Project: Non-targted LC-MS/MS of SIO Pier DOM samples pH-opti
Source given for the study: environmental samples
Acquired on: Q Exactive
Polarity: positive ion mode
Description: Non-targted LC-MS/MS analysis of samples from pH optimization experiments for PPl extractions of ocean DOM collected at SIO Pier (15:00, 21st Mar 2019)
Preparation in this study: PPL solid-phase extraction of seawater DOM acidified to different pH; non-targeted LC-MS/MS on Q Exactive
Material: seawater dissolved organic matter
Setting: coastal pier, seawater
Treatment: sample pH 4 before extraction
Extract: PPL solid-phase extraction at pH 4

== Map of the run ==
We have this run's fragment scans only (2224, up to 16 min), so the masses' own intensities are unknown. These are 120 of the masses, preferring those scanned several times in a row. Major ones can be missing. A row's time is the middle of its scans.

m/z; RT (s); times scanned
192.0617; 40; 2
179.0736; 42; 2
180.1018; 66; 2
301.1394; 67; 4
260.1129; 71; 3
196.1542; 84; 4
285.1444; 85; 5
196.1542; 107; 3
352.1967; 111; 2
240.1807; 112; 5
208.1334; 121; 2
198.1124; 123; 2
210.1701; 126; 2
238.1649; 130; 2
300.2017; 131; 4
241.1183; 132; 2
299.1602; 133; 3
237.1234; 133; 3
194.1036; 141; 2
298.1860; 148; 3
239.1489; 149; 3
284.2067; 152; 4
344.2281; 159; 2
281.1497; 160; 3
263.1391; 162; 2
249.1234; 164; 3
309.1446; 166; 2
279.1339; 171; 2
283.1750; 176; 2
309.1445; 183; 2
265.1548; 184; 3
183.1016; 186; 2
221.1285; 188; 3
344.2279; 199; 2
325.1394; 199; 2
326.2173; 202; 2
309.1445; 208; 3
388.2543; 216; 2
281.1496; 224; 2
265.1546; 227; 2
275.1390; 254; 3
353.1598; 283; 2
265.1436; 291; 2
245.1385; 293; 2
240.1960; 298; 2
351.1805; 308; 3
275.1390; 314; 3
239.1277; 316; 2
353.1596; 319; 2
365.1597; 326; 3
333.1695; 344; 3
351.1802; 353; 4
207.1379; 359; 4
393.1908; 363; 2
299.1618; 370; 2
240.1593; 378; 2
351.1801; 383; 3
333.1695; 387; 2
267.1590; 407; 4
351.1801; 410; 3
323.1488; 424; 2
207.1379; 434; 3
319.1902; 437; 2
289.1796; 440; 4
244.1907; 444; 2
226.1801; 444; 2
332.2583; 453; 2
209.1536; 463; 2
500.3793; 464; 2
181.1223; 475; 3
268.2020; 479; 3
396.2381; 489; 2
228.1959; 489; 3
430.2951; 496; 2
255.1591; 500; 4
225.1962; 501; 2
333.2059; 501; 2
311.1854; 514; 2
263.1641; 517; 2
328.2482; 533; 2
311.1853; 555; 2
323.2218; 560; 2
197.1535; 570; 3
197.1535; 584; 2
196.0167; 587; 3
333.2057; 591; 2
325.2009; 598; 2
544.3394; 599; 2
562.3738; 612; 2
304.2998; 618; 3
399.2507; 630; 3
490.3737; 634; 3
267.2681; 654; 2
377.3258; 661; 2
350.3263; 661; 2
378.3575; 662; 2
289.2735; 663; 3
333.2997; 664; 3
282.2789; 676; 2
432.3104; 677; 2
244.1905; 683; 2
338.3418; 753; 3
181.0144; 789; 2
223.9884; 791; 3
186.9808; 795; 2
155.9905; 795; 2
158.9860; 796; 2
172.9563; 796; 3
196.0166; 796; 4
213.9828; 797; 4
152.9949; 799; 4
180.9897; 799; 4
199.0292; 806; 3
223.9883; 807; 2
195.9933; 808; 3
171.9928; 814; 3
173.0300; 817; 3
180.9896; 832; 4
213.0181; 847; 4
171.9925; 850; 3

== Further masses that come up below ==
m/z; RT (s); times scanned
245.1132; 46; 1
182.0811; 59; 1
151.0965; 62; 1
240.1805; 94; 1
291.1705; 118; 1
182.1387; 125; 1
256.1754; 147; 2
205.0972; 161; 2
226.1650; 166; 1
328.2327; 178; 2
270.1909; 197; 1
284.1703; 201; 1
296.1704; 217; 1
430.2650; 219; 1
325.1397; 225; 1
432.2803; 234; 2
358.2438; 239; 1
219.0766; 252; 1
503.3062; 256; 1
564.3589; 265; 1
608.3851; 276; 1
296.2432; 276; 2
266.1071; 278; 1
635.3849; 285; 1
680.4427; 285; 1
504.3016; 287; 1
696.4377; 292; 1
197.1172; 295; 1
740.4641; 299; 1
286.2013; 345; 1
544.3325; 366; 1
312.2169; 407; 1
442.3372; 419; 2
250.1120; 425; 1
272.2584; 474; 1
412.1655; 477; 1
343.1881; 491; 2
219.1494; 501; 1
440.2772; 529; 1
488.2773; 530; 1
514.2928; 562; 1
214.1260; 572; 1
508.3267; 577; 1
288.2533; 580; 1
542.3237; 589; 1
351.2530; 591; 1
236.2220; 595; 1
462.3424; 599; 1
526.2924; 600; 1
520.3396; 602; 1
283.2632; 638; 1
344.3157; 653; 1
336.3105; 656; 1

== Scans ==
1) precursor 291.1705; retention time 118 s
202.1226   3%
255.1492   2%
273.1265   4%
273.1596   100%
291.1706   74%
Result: Tentatively Procaterol, CCC(NC(C)C)C(O)c1ccc(O)c2nc(O)ccc12 or a related isomer (C16H22N2O3, [M+H]+).
Annotated peaks:
  273.1596: C16H21N2O2+ (H2O lost)
  291.1706: C16H23N2O3+ (precursor)
Possible structures for C16H22N2O3 [M+H]+ (probability):
  Procaterol, CCC(NC(C)C)C(O)c1ccc(O)c2nc(O)ccc12, p=39%
  CC1CC23NC4CCN2C(=O)CCC32C(CC(=O)C42)C1O (in silico), p=3%
  something else, p=58%

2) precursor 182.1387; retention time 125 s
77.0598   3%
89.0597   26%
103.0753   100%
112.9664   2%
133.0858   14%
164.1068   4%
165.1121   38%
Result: Likely Triethylene glycol monomethyl ether, COCCOCCOCCO (C7H16O4, [M+NH4]+).
Annotated peaks:
  89.0597: C4H9O2+
  103.0753: C5H11O2+ (*CCOCCOC)
  133.0858: C6H13O3+
  165.1121: C7H17O4+ (NH3 lost)
Possible structures for C7H16O4 [M+NH4]+ (probability):
  Triethylene glycol monomethyl ether, COCCOCCOCCO, p=80%
  something else, p=20%

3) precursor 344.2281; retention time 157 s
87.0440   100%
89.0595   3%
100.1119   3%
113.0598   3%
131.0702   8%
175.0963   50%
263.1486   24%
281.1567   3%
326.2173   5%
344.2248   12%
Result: [M+NH4]+ of C14H30O8; best candidate, uncertain: heptaethylene glycol, OCCOCCOCCOCCOCCOCCOCCO.
Annotated peaks:
  87.0440: C4H7O2+
  131.0702: C6H11O3+
  175.0963: C8H15O4+
  263.1486: C12H23O6+
  326.2173: C14H32NO7+ (H2O lost)
  344.2248: C14H34NO8+ (precursor)
Possible structures for C14H30O8 [M+NH4]+ (probability):
  heptaethylene glycol, OCCOCCOCCOCCOCCOCCOCCO, p=57%
  something else, p=43%

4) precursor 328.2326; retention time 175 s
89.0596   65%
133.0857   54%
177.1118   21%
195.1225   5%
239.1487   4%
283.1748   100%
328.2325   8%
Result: [M+NH4]+ of C14H30O7; best candidate, uncertain: CCOCCOCCOCCOCCOCCOCCO.
Annotated peaks:
  89.0596: C4H9O2+
  133.0857: C6H13O3+
  177.1118: C8H17O4+
  195.1225: C8H19O5+
  283.1748: C12H27O7+ (C2H7N lost)
  328.2325: C14H34NO7+ (precursor)
Possible structures for C14H30O7 [M+NH4]+ (probability):
  CCOCCOCCOCCOCCOCCOCCO, p=63%
  something else, p=37%

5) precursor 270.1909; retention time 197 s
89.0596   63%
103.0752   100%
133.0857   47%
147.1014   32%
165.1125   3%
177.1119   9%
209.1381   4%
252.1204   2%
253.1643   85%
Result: Best structure, with high confidence: 2,5,8,11,14-Pentaoxahexadecan-16-ol, COCCOCCOCCOCCOCCO (C11H24O6, [M+NH4]+). Class: Organooxygen compounds.
Annotated peaks:
  89.0596: C4H9O2+
  103.0752: C5H11O2+ (*CCOCCOC)
  133.0857: C6H13O3+
  147.1014: C7H15O3+ (*CCOCCOCCOC)
  177.1119: C8H17O4+
  209.1381: C9H21O5+ (C2H7NO lost)
  253.1643: C11H25O6+ (NH3 lost)
Possible structures for C11H24O6 [M+NH4]+ (probability):
  2,5,8,11,14-Pentaoxahexadecan-16-ol, COCCOCCOCCOCCOCCO, p=95%
  something else, p=5%

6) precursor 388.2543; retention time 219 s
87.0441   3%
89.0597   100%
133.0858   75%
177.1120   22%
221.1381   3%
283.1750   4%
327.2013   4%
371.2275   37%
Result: Best structure, with high confidence: Octaethylene glycol, OCCOCCOCCOCCOCCOCCOCCOCCO (C16H34O9, [M+NH4]+). Class: Organooxygen compounds.
Annotated peaks:
  89.0597: C4H9O2+ (*CCOCCO)
  133.0858: C6H13O3+ (*CCOCCOCCO)
  177.1120: C8H17O4+ (*CCOCCOCCOCCO)
  283.1750: C12H27O7+ (*OCCOCCOCCOCCOCCOCCO)
  327.2013: C14H31O8+ (*OCCOCCOCCOCCOCCOCCOCCO)
  371.2275: C16H35O9+ (NH3 lost)
Possible structures for C16H34O9 [M+NH4]+ (probability):
  Octaethylene glycol, OCCOCCOCCOCCOCCOCCOCCOCCO, p=92%
  something else, p=8%

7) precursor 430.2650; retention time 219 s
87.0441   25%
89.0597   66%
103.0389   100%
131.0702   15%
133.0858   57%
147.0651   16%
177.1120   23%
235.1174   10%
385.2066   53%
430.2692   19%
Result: [M+NH4]+ of C18H36O10; best candidate, uncertain: CCOC(=O)COCCOCCOCCOCCOCCOCCOCCO. Class: Carboxylic acids and derivatives.
Annotated peaks:
  87.0441: C4H7O2+
  89.0597: C4H9O2+
  103.0389: C4H7O3+
  131.0702: C6H11O3+
  133.0858: C6H13O3+
  147.0651: C6H11O4+
  177.1120: C8H17O4+
  235.1174: C10H19O6+
  385.2066: C16H33O10+ (C2H7N lost)
  430.2692: C18H40NO10+ (precursor)
Possible structures for C18H36O10 [M+NH4]+ (probability):
  CCOC(=O)COCCOCCOCCOCCOCCOCCOCCO, p=68%
  COC(=O)CCOCCOCCOCCOCCOCCOCCOCCO, p=5%
  something else, p=27%

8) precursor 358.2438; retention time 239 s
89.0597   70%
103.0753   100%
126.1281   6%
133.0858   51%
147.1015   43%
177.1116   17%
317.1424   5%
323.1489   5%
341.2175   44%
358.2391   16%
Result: Likely COCCOCCOCCOCCOCCOCCOCCO (C15H32O8, [M+NH4]+). Class: Organooxygen compounds.
Annotated peaks:
  89.0597: C4H9O2+
  103.0753: C5H11O2+ (*CCOCCOC)
  133.0858: C6H13O3+
  147.1015: C7H15O3+ (*CCOCCOCCOC)
  177.1116: C8H17O4+
  341.2175: C15H33O8+ (NH3 lost)
  358.2391: C15H36NO8+ (precursor)
Possible structures for C15H32O8 [M+NH4]+ (probability):
  COCCOCCOCCOCCOCCOCCOCCO, p=75%
  something else, p=25%

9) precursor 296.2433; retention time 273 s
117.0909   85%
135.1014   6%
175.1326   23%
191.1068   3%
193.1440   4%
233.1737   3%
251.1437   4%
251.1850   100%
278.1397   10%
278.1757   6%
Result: [M+NH4]+ of C14H30O5; best candidate, uncertain: CCOCC(C)OCC(C)OCC(C)OCC(C)O. Class: Organooxygen compounds.
Annotated peaks:
  117.0909: C6H13O2+
  135.1014: C6H15O3+
  193.1440: C9H21O4+
  251.1850: C12H27O5+ (C2H7N lost)
Possible structures for C14H30O5 [M+NH4]+ (probability):
  CCOCC(C)OCC(C)OCC(C)OCC(C)O, p=61%
  2-[2-[2-(2-ethoxypropoxy)propoxy]propoxy]propan-1-ol, CCOC(C)COC(C)COC(C)COC(C)CO, p=6%
  something else, p=33%

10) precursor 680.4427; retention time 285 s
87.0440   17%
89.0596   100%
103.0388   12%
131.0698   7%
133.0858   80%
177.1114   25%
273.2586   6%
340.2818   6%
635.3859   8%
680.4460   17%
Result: Tentatively OCCOCCOCCOCCOCCOCCOCCCCOCCOCCOCCOCCOCCOCCOCCO or a related isomer (C30H62O15, [M+NH4]+).
Annotated peaks:
  87.0440: C4H7O2+
  89.0596: C4H9O2+
  103.0388: C4H7O3+
  131.0698: C6H11O3+
  133.0858: C6H13O3+
  177.1114: C8H17O4+
  635.3859: C28H59O15+ (C2H7N lost)
  680.4460: C30H66NO15+ (precursor)

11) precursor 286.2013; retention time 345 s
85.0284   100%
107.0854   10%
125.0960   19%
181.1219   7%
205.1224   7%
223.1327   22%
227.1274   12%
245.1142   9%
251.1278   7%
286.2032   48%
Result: Lipid: CAR 8:1 (C15H27NO4, [M+H]+).
Annotated peaks:
  85.0284: C4H5O2+
  107.0854: C8H11+
  125.0960: C8H13O+
  181.1219: C11H17O2+
  205.1224: C13H17O2+
  223.1327: C13H19O3+
  227.1274: C12H19O4+ (C3H9N lost)
  286.2032: C15H28NO4+ (precursor)

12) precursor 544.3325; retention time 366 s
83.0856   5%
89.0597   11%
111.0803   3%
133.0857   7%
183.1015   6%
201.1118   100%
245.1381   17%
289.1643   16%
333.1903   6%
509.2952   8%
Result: [M+NH4]+ of C24H46O12; best candidate, uncertain: O=C(CCCCCCC(=O)OCCOCCOCCOCCO)OCCOCCOCCOCCO. Class: Fatty Acyls.
Annotated peaks:
  83.0856: C6H11+
  89.0597: C4H9O2+
  133.0857: C6H13O3+
  183.1015: C10H15O3+
  201.1118: C10H17O4+
  245.1381: C12H21O5+
  289.1643: C14H25O6+
  509.2952: C24H45O11+ (H2O + NH3 lost)
Possible structures for C24H46O12 [M+NH4]+ (probability):
  O=C(CCCCCCC(=O)OCCOCCOCCOCCO)OCCOCCOCCOCCO, p=62%
  something else, p=38%

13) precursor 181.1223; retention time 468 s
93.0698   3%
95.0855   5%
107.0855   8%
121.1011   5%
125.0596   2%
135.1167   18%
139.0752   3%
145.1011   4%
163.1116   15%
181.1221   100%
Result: Neutral formula C11H16O2 ([M+H]+); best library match Dihydroactinidiolide, SMILES CC1(C)CCCC2(C)OC(=O)C=C12. Compound class: Organoheterocyclic compounds / Benzofurans.
Annotated peaks:
  93.0698: C7H9+ (C4H8O2 lost)
  95.0855: C7H11+ (C4H6O2 lost)
  107.0855: C8H11+ (C3H6O2 lost)
  121.1011: C9H13+ (C2H4O2 lost)
  125.0596: C7H9O2+ (C4H8 lost)
  135.1167: C10H15+ (CH2O2 lost)
  139.0752: C8H11O2+ (C3H6 lost)
  145.1011: C11H13+ (2 H2O lost)
  163.1116: C11H15O+ (H2O lost)
  181.1221: C11H17O2+ (precursor)

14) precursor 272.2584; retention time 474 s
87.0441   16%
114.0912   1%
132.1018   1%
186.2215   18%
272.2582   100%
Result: [M]+ of C16H34NO2; probably 3-carboxypropyl-decyl-dimethylazanium, CCCCCCCCCC[N+](C)(C)CCCC(=O)O or a near isomer. Class: Fatty Acyls.
Annotated peaks:
  87.0441: C4H7O2+
  132.1018: C6H14NO2+
  186.2215: C12H28N+ (C4H6O2 lost)
  272.2582: C16H34NO2+ (precursor)

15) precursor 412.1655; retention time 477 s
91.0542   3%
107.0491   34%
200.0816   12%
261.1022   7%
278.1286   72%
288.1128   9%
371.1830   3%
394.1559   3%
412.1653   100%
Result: [M+H]+, C25H21N3O3, O=C(Cc1ccc(O)cc1)Nc1ncc(-c2ccc(O)cc2)nc1Cc1ccccc1, Coelenteramide [level 2]. Class: Benzene and substituted derivatives.
Annotated peaks:
  91.0542: C7H7+ benzyl/tropylium
  107.0491: C7H7O+ hydroxybenzyl
  200.0816: C11H10N3O+
  261.1022: C17H13N2O+ (*c1ncc(-c2ccc(O)cc2)nc1Cc1ccccc1)
  278.1286: C17H16N3O+ (*Nc1ncc(-c2ccc(O)cc2)nc1Cc1ccccc1)
  288.1128: C18H14N3O+
  412.1653: C25H22N3O3+ (precursor)

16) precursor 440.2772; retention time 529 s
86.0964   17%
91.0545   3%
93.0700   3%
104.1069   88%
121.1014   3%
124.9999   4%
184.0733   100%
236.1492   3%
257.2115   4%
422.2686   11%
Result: LPC 12:0, C20H42NO7P, [M+H]+; lysophosphatidylcholine by its class-specific fragments. Branching and the place of the chain on the backbone are not determined.
Annotated peaks:
  86.0964: C5H12N+
  104.1069: C5H14NO+
  184.0733: C5H15NO4P+
  257.2115: C15H29O3+

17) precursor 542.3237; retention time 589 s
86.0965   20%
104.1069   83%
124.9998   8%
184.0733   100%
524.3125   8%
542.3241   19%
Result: Level 3: LPC 20:5 | C28H48NO7P | [M+H]+.
Annotated peaks:
  86.0965: C5H12N+
  104.1069: C5H14NO+
  124.9998: C2H6O4P+
  184.0733: C5H15NO4P+
  524.3125: C28H47NO6P+ (H2O lost)
  542.3241: C28H49NO7P+ (precursor)

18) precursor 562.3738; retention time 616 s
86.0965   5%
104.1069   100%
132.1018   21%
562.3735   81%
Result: Tentatively LDGCC 22:6, CCC=CCC=CCC=CCC=CCC=CCC=CCCC(=O)OCC(O)COC(OCC[N+](C)(C)C)C(=O)[O-] or a related isomer (C32H51NO7, [M+H]+). Class: Glycerolipids.
Annotated peaks:
  86.0965: C5H12N+
  104.1069: C5H14NO+
  132.1018: C6H14NO2+
  562.3735: C32H52NO7+ (precursor)

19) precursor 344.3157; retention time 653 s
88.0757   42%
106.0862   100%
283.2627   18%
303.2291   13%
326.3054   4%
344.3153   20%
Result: [M+H]+ of C20H41NO3; probably N,N-bis(2-hydroxyethyl)hexadecanamide, CCCCCCCCCCCCCCCC(=O)N(CCO)CCO or a near isomer. Class: Fatty Acyls.
Annotated peaks:
  88.0757: C4H10NO+
  106.0862: C4H12NO2+
  283.2627: C18H35O2+ (C2H7NO lost)
  326.3054: C20H40NO2+ (H2O lost)
  344.3153: C20H42NO3+ (precursor)

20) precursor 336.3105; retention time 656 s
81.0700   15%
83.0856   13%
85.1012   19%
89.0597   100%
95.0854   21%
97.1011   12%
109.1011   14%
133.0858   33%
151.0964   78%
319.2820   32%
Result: Tentatively Triethylene Glycol Monododecyl Ether, CCCCCCCCCCCCOCCOCCOCCO or a related isomer (C18H38O4, [M+NH4]+). Class: Organooxygen compounds.
Annotated peaks:
  81.0700: C6H9+
  83.0856: C6H11+
  85.1012: C6H13+
  95.0854: C7H11+
  97.1011: C7H13+
  109.1011: C8H13+
  151.0964: C6H15O4+

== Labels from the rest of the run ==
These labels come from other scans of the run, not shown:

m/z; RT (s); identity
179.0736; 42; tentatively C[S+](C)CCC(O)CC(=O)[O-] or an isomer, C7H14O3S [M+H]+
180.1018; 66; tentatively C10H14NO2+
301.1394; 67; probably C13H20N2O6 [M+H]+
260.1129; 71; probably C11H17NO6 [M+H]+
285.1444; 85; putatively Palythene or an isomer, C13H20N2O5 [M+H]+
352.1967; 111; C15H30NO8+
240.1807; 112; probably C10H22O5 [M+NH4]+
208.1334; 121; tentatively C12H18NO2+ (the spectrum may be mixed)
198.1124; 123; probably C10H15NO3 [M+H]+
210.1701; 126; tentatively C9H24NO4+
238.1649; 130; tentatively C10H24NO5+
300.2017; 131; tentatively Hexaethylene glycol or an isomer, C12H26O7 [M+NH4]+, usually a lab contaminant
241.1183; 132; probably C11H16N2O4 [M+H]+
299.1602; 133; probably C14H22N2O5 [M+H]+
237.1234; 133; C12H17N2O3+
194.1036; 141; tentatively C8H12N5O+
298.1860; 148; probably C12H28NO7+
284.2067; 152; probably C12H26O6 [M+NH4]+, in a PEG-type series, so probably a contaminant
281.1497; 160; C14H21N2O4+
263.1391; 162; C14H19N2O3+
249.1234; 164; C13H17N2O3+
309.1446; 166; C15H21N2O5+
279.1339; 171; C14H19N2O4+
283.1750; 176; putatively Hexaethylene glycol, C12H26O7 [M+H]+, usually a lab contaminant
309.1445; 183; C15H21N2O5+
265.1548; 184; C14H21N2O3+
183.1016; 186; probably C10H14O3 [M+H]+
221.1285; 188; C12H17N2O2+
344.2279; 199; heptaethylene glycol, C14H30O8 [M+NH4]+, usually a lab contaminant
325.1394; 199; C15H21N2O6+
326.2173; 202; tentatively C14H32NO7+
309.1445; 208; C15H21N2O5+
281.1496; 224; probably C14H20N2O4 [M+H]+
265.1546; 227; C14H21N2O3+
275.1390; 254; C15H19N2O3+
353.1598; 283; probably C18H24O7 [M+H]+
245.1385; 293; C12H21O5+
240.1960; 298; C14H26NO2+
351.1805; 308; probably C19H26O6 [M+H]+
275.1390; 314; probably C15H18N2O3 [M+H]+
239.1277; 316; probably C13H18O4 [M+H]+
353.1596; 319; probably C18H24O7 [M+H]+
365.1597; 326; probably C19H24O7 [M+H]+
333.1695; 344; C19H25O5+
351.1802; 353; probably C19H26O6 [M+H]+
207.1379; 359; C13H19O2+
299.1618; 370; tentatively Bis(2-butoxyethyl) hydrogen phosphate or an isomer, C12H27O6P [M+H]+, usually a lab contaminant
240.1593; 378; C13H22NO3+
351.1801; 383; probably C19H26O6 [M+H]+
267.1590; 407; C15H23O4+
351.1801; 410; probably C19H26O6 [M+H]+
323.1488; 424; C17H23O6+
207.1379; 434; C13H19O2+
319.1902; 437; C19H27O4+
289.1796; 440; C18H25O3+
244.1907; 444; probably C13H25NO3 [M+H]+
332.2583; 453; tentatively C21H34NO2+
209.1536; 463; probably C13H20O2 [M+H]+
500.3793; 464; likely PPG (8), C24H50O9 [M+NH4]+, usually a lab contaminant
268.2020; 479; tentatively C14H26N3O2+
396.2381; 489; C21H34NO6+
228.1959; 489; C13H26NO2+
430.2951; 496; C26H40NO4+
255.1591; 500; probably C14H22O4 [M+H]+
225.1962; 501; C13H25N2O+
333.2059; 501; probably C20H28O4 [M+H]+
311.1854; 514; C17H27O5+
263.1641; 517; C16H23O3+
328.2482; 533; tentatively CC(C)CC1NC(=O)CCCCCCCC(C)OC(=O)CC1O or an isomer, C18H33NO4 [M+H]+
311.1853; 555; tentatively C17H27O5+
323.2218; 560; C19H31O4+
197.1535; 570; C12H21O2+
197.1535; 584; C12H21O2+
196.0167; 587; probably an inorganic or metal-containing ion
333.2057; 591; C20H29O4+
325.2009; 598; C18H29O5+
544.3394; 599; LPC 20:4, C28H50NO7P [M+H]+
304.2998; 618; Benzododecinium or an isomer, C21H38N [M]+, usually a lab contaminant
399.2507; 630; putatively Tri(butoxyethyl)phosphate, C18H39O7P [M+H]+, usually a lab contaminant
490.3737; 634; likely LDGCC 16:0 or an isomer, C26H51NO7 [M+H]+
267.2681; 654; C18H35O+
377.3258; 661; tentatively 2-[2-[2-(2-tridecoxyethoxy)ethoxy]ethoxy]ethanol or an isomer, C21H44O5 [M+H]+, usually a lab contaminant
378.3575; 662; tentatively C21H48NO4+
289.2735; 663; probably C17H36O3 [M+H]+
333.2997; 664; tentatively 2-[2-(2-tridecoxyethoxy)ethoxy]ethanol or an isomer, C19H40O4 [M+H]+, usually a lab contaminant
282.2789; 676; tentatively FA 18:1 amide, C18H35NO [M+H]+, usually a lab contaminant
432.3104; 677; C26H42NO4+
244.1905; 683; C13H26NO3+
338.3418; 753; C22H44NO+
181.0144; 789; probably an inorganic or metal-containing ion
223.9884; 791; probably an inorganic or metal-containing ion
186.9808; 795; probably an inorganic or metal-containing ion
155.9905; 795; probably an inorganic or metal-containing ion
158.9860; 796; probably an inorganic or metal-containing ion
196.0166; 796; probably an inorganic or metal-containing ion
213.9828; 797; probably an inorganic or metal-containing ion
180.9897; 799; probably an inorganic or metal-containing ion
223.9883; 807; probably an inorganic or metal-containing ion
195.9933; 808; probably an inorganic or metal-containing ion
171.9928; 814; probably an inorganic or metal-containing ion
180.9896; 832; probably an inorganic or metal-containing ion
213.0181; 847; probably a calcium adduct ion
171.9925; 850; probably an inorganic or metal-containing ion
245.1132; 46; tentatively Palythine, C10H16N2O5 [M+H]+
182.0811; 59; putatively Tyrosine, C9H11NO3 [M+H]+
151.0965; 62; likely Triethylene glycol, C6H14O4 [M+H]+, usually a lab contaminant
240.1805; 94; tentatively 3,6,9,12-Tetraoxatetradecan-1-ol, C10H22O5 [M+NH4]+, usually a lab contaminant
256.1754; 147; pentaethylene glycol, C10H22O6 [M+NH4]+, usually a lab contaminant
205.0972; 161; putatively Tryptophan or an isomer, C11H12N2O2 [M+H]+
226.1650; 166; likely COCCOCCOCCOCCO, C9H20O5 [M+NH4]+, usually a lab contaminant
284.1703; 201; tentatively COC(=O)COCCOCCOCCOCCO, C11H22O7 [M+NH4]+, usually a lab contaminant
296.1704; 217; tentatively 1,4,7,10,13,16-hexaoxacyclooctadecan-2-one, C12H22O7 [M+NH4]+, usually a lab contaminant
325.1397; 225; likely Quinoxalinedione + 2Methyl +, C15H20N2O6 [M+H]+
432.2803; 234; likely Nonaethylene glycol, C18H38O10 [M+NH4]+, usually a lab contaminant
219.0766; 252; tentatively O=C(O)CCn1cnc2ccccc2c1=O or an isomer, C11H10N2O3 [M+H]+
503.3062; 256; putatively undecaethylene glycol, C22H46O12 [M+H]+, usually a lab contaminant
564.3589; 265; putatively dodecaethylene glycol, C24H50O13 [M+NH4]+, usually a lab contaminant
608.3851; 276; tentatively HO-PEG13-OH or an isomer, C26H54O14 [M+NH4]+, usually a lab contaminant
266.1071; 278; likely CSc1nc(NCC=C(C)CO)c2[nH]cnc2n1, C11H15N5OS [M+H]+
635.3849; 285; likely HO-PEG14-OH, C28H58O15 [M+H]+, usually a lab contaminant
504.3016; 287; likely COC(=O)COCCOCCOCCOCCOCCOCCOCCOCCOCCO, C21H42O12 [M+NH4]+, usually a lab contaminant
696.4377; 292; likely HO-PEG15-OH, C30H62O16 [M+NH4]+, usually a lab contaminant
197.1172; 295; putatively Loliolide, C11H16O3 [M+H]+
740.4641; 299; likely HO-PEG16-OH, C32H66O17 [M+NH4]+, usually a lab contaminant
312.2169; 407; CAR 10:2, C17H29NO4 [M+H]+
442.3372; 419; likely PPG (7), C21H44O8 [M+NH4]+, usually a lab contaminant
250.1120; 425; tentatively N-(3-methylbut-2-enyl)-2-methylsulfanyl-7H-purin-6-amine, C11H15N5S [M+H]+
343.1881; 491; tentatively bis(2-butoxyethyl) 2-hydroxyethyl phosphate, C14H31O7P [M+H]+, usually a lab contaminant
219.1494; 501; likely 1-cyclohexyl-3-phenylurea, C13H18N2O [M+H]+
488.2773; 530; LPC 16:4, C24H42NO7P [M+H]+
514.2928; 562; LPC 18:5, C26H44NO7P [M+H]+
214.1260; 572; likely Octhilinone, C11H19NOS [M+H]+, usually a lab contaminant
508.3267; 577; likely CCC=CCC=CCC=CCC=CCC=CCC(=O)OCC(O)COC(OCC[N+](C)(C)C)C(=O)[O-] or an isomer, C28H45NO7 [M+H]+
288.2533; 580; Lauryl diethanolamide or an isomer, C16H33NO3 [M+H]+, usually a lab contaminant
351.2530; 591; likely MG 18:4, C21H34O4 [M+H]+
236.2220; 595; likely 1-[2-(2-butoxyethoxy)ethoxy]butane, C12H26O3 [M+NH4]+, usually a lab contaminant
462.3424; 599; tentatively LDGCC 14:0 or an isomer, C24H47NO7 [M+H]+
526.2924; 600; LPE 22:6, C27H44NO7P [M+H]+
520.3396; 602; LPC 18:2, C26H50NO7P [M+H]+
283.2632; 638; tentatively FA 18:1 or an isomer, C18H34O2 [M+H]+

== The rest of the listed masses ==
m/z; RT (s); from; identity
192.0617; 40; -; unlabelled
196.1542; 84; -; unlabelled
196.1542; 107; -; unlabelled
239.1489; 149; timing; probably [M+H]+ of the molecule that gives 256.1754 (pentaethylene glycol), usually a lab contaminant
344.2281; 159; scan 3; tentatively heptaethylene glycol, C14H30O8 [M+NH4]+, usually a lab contaminant
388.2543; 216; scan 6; Octaethylene glycol, C16H34O9 [M+NH4]+, usually a lab contaminant
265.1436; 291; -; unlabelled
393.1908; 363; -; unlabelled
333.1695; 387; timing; probably [M+H-H2O]+ of the molecule that gives 351.1801 (C19H26O6)
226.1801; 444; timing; probably [M+H-H2O]+ of the molecule that gives 244.1907 (C13H25NO3)
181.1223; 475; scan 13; putatively Dihydroactinidiolide, C11H16O2 [M+H]+
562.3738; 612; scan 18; tentatively LDGCC 22:6 or an isomer, C32H51NO7 [M+H]+
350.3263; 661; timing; probably [M+NH4]+ of the molecule that gives 333.2997 (tentatively 2-[2-(2-tridecoxyethoxy)ethoxy]ethanol or an isomer), usually a lab contaminant
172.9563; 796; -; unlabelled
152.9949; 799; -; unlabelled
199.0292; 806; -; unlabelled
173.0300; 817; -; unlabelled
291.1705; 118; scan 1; tentatively Procaterol or an isomer, C16H22N2O3 [M+H]+
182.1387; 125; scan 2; likely Triethylene glycol monomethyl ether, C7H16O4 [M+NH4]+, usually a lab contaminant
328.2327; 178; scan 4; tentatively CCOCCOCCOCCOCCOCCOCCO, C14H30O7 [M+NH4]+, usually a lab contaminant
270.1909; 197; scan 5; 2,5,8,11,14-Pentaoxahexadecan-16-ol, C11H24O6 [M+NH4]+, usually a lab contaminant
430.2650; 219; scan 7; tentatively CCOC(=O)COCCOCCOCCOCCOCCOCCOCCO, C18H36O10 [M+NH4]+, usually a lab contaminant
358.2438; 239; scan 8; likely COCCOCCOCCOCCOCCOCCOCCO, C15H32O8 [M+NH4]+, usually a lab contaminant
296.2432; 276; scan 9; tentatively CCOCC(C)OCC(C)OCC(C)OCC(C)O, C14H30O5 [M+NH4]+, usually a lab contaminant
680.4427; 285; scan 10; tentatively OCCOCCOCCOCCOCCOCCOCCCCOCCOCCOCCOCCOCCOCCOCCO or an isomer, C30H62O15 [M+NH4]+, usually a lab contaminant
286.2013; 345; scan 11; CAR 8:1, C15H27NO4 [M+H]+
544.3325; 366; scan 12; tentatively O=C(CCCCCCC(=O)OCCOCCOCCOCCO)OCCOCCOCCOCCO, C24H46O12 [M+NH4]+, usually a lab contaminant
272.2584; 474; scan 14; likely 3-carboxypropyl-decyl-dimethylazanium or an isomer, C16H34NO2 [M]+, usually a lab contaminant
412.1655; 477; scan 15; putatively Coelenteramide, C25H21N3O3 [M+H]+
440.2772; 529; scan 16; LPC 12:0, C20H42NO7P [M+H]+
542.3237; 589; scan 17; LPC 20:5, C28H48NO7P [M+H]+
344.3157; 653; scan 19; likely N,N-bis(2-hydroxyethyl)hexadecanamide or an isomer, C20H41NO3 [M+H]+, usually a lab contaminant
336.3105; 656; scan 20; tentatively Triethylene Glycol Monododecyl Ether or an isomer, C18H38O4 [M+NH4]+, usually a lab contaminant

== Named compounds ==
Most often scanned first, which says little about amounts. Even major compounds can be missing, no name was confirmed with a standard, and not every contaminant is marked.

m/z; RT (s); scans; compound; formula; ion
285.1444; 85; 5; putatively Palythene or an isomer; C13H20N2O5; [M+H]+
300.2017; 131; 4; tentatively Hexaethylene glycol or an isomer, usually a lab contaminant; C12H26O7; [M+NH4]+
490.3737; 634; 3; likely LDGCC 16:0 or an isomer; C26H51NO7; [M+H]+
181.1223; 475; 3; putatively Dihydroactinidiolide; C11H16O2; [M+H]+
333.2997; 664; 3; tentatively 2-[2-(2-tridecoxyethoxy)ethoxy]ethanol or an isomer, usually a lab contaminant; C19H40O4; [M+H]+
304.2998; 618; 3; Benzododecinium or an isomer, usually a lab contaminant; C21H38N; [M]+
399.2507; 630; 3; putatively Tri(butoxyethyl)phosphate, usually a lab contaminant; C18H39O7P; [M+H]+
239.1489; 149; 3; pentaethylene glycol, usually a lab contaminant; C10H22O6; probably [M+H]+
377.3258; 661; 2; tentatively 2-[2-[2-(2-tridecoxyethoxy)ethoxy]ethoxy]ethanol or an isomer, usually a lab contaminant; C21H44O5; [M+H]+
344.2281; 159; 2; tentatively heptaethylene glycol, usually a lab contaminant; C14H30O8; [M+NH4]+
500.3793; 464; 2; likely PPG (8), usually a lab contaminant; C24H50O9; [M+NH4]+
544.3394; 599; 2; LPC 20:4; C28H50NO7P; [M+H]+
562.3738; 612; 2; tentatively LDGCC 22:6 or an isomer; C32H51NO7; [M+H]+
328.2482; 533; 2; tentatively CC(C)CC1NC(=O)CCCCCCCC(C)OC(=O)CC1O or an isomer; C18H33NO4; [M+H]+
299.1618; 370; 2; tentatively Bis(2-butoxyethyl) hydrogen phosphate or an isomer, usually a lab contaminant; C12H27O6P; [M+H]+
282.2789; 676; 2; tentatively FA 18:1 amide, usually a lab contaminant; C18H35NO; [M+H]+
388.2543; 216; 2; Octaethylene glycol, usually a lab contaminant; C16H34O9; [M+NH4]+
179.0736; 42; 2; tentatively C[S+](C)CCC(O)CC(=O)[O-] or an isomer; C7H14O3S; [M+H]+
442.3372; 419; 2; likely PPG (7), usually a lab contaminant; C21H44O8; [M+NH4]+
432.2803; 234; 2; likely Nonaethylene glycol, usually a lab contaminant; C18H38O10; [M+NH4]+
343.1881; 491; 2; tentatively bis(2-butoxyethyl) 2-hydroxyethyl phosphate, usually a lab contaminant; C14H31O7P; [M+H]+
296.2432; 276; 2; tentatively CCOCC(C)OCC(C)OCC(C)OCC(C)O, usually a lab contaminant; C14H30O5; [M+NH4]+
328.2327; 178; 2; tentatively CCOCCOCCOCCOCCOCCOCCO, usually a lab contaminant; C14H30O7; [M+NH4]+
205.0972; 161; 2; putatively Tryptophan or an isomer; C11H12N2O2; [M+H]+
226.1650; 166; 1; likely COCCOCCOCCOCCO, usually a lab contaminant; C9H20O5; [M+NH4]+
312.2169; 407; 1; CAR 10:2; C17H29NO4; [M+H]+
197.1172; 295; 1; putatively Loliolide; C11H16O3; [M+H]+
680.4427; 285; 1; tentatively OCCOCCOCCOCCOCCOCCOCCCCOCCOCCOCCOCCOCCOCCOCCO or an isomer, usually a lab contaminant; C30H62O15; [M+NH4]+
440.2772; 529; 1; LPC 12:0; C20H42NO7P; [M+H]+
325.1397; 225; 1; likely Quinoxalinedione + 2Methyl +; C15H20N2O6; [M+H]+
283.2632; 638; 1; tentatively FA 18:1 or an isomer; C18H34O2; [M+H]+
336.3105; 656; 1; tentatively Triethylene Glycol Monododecyl Ether or an isomer, usually a lab contaminant; C18H38O4; [M+NH4]+
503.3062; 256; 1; putatively undecaethylene glycol, usually a lab contaminant; C22H46O12; [M+H]+
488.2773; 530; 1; LPC 16:4; C24H42NO7P; [M+H]+
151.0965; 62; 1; likely Triethylene glycol, usually a lab contaminant; C6H14O4; [M+H]+
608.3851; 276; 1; tentatively HO-PEG13-OH or an isomer, usually a lab contaminant; C26H54O14; [M+NH4]+
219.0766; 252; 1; tentatively O=C(O)CCn1cnc2ccccc2c1=O or an isomer; C11H10N2O3; [M+H]+
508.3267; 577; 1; likely CCC=CCC=CCC=CCC=CCC=CCC(=O)OCC(O)COC(OCC[N+](C)(C)C)C(=O)[O-] or an isomer; C28H45NO7; [M+H]+
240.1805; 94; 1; tentatively 3,6,9,12-Tetraoxatetradecan-1-ol, usually a lab contaminant; C10H22O5; [M+NH4]+
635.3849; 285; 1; likely HO-PEG14-OH, usually a lab contaminant; C28H58O15; [M+H]+
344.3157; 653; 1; likely N,N-bis(2-hydroxyethyl)hexadecanamide or an isomer, usually a lab contaminant; C20H41NO3; [M+H]+
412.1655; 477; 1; putatively Coelenteramide; C25H21N3O3; [M+H]+
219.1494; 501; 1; likely 1-cyclohexyl-3-phenylurea; C13H18N2O; [M+H]+
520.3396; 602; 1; LPC 18:2; C26H50NO7P; [M+H]+
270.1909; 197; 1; 2,5,8,11,14-Pentaoxahexadecan-16-ol, usually a lab contaminant; C11H24O6; [M+NH4]+
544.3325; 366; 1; tentatively O=C(CCCCCCC(=O)OCCOCCOCCOCCO)OCCOCCOCCOCCO, usually a lab contaminant; C24H46O12; [M+NH4]+
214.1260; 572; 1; likely Octhilinone, usually a lab contaminant; C11H19NOS; [M+H]+
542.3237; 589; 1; LPC 20:5; C28H48NO7P; [M+H]+
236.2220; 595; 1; likely 1-[2-(2-butoxyethoxy)ethoxy]butane, usually a lab contaminant; C12H26O3; [M+NH4]+
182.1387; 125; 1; likely Triethylene glycol monomethyl ether, usually a lab contaminant; C7H16O4; [M+NH4]+
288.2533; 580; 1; Lauryl diethanolamide or an isomer, usually a lab contaminant; C16H33NO3; [M+H]+
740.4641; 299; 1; likely HO-PEG16-OH, usually a lab contaminant; C32H66O17; [M+NH4]+
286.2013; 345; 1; CAR 8:1; C15H27NO4; [M+H]+
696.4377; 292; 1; likely HO-PEG15-OH, usually a lab contaminant; C30H62O16; [M+NH4]+
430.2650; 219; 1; tentatively CCOC(=O)COCCOCCOCCOCCOCCOCCOCCO, usually a lab contaminant; C18H36O10; [M+NH4]+
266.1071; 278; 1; likely CSc1nc(NCC=C(C)CO)c2[nH]cnc2n1; C11H15N5OS; [M+H]+
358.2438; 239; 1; likely COCCOCCOCCOCCOCCOCCOCCO, usually a lab contaminant; C15H32O8; [M+NH4]+
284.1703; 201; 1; tentatively COC(=O)COCCOCCOCCOCCO, usually a lab contaminant; C11H22O7; [M+NH4]+
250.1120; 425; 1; tentatively N-(3-methylbut-2-enyl)-2-methylsulfanyl-7H-purin-6-amine; C11H15N5S; [M+H]+
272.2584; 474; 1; likely 3-carboxypropyl-decyl-dimethylazanium or an isomer, usually a lab contaminant; C16H34NO2; [M]+
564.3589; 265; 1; putatively dodecaethylene glycol, usually a lab contaminant; C24H50O13; [M+NH4]+
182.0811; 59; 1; putatively Tyrosine; C9H11NO3; [M+H]+
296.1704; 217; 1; tentatively 1,4,7,10,13,16-hexaoxacyclooctadecan-2-one, usually a lab contaminant; C12H22O7; [M+NH4]+
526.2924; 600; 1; LPE 22:6; C27H44NO7P; [M+H]+
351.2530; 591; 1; likely MG 18:4; C21H34O4; [M+H]+
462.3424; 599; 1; tentatively LDGCC 14:0 or an isomer; C24H47NO7; [M+H]+
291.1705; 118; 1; tentatively Procaterol or an isomer; C16H22N2O3; [M+H]+
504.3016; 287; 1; likely COC(=O)COCCOCCOCCOCCOCCOCCOCCOCCOCCO, usually a lab contaminant; C21H42O12; [M+NH4]+
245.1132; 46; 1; tentatively Palythine; C10H16N2O5; [M+H]+
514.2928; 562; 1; LPC 18:5; C26H44NO7P; [M+H]+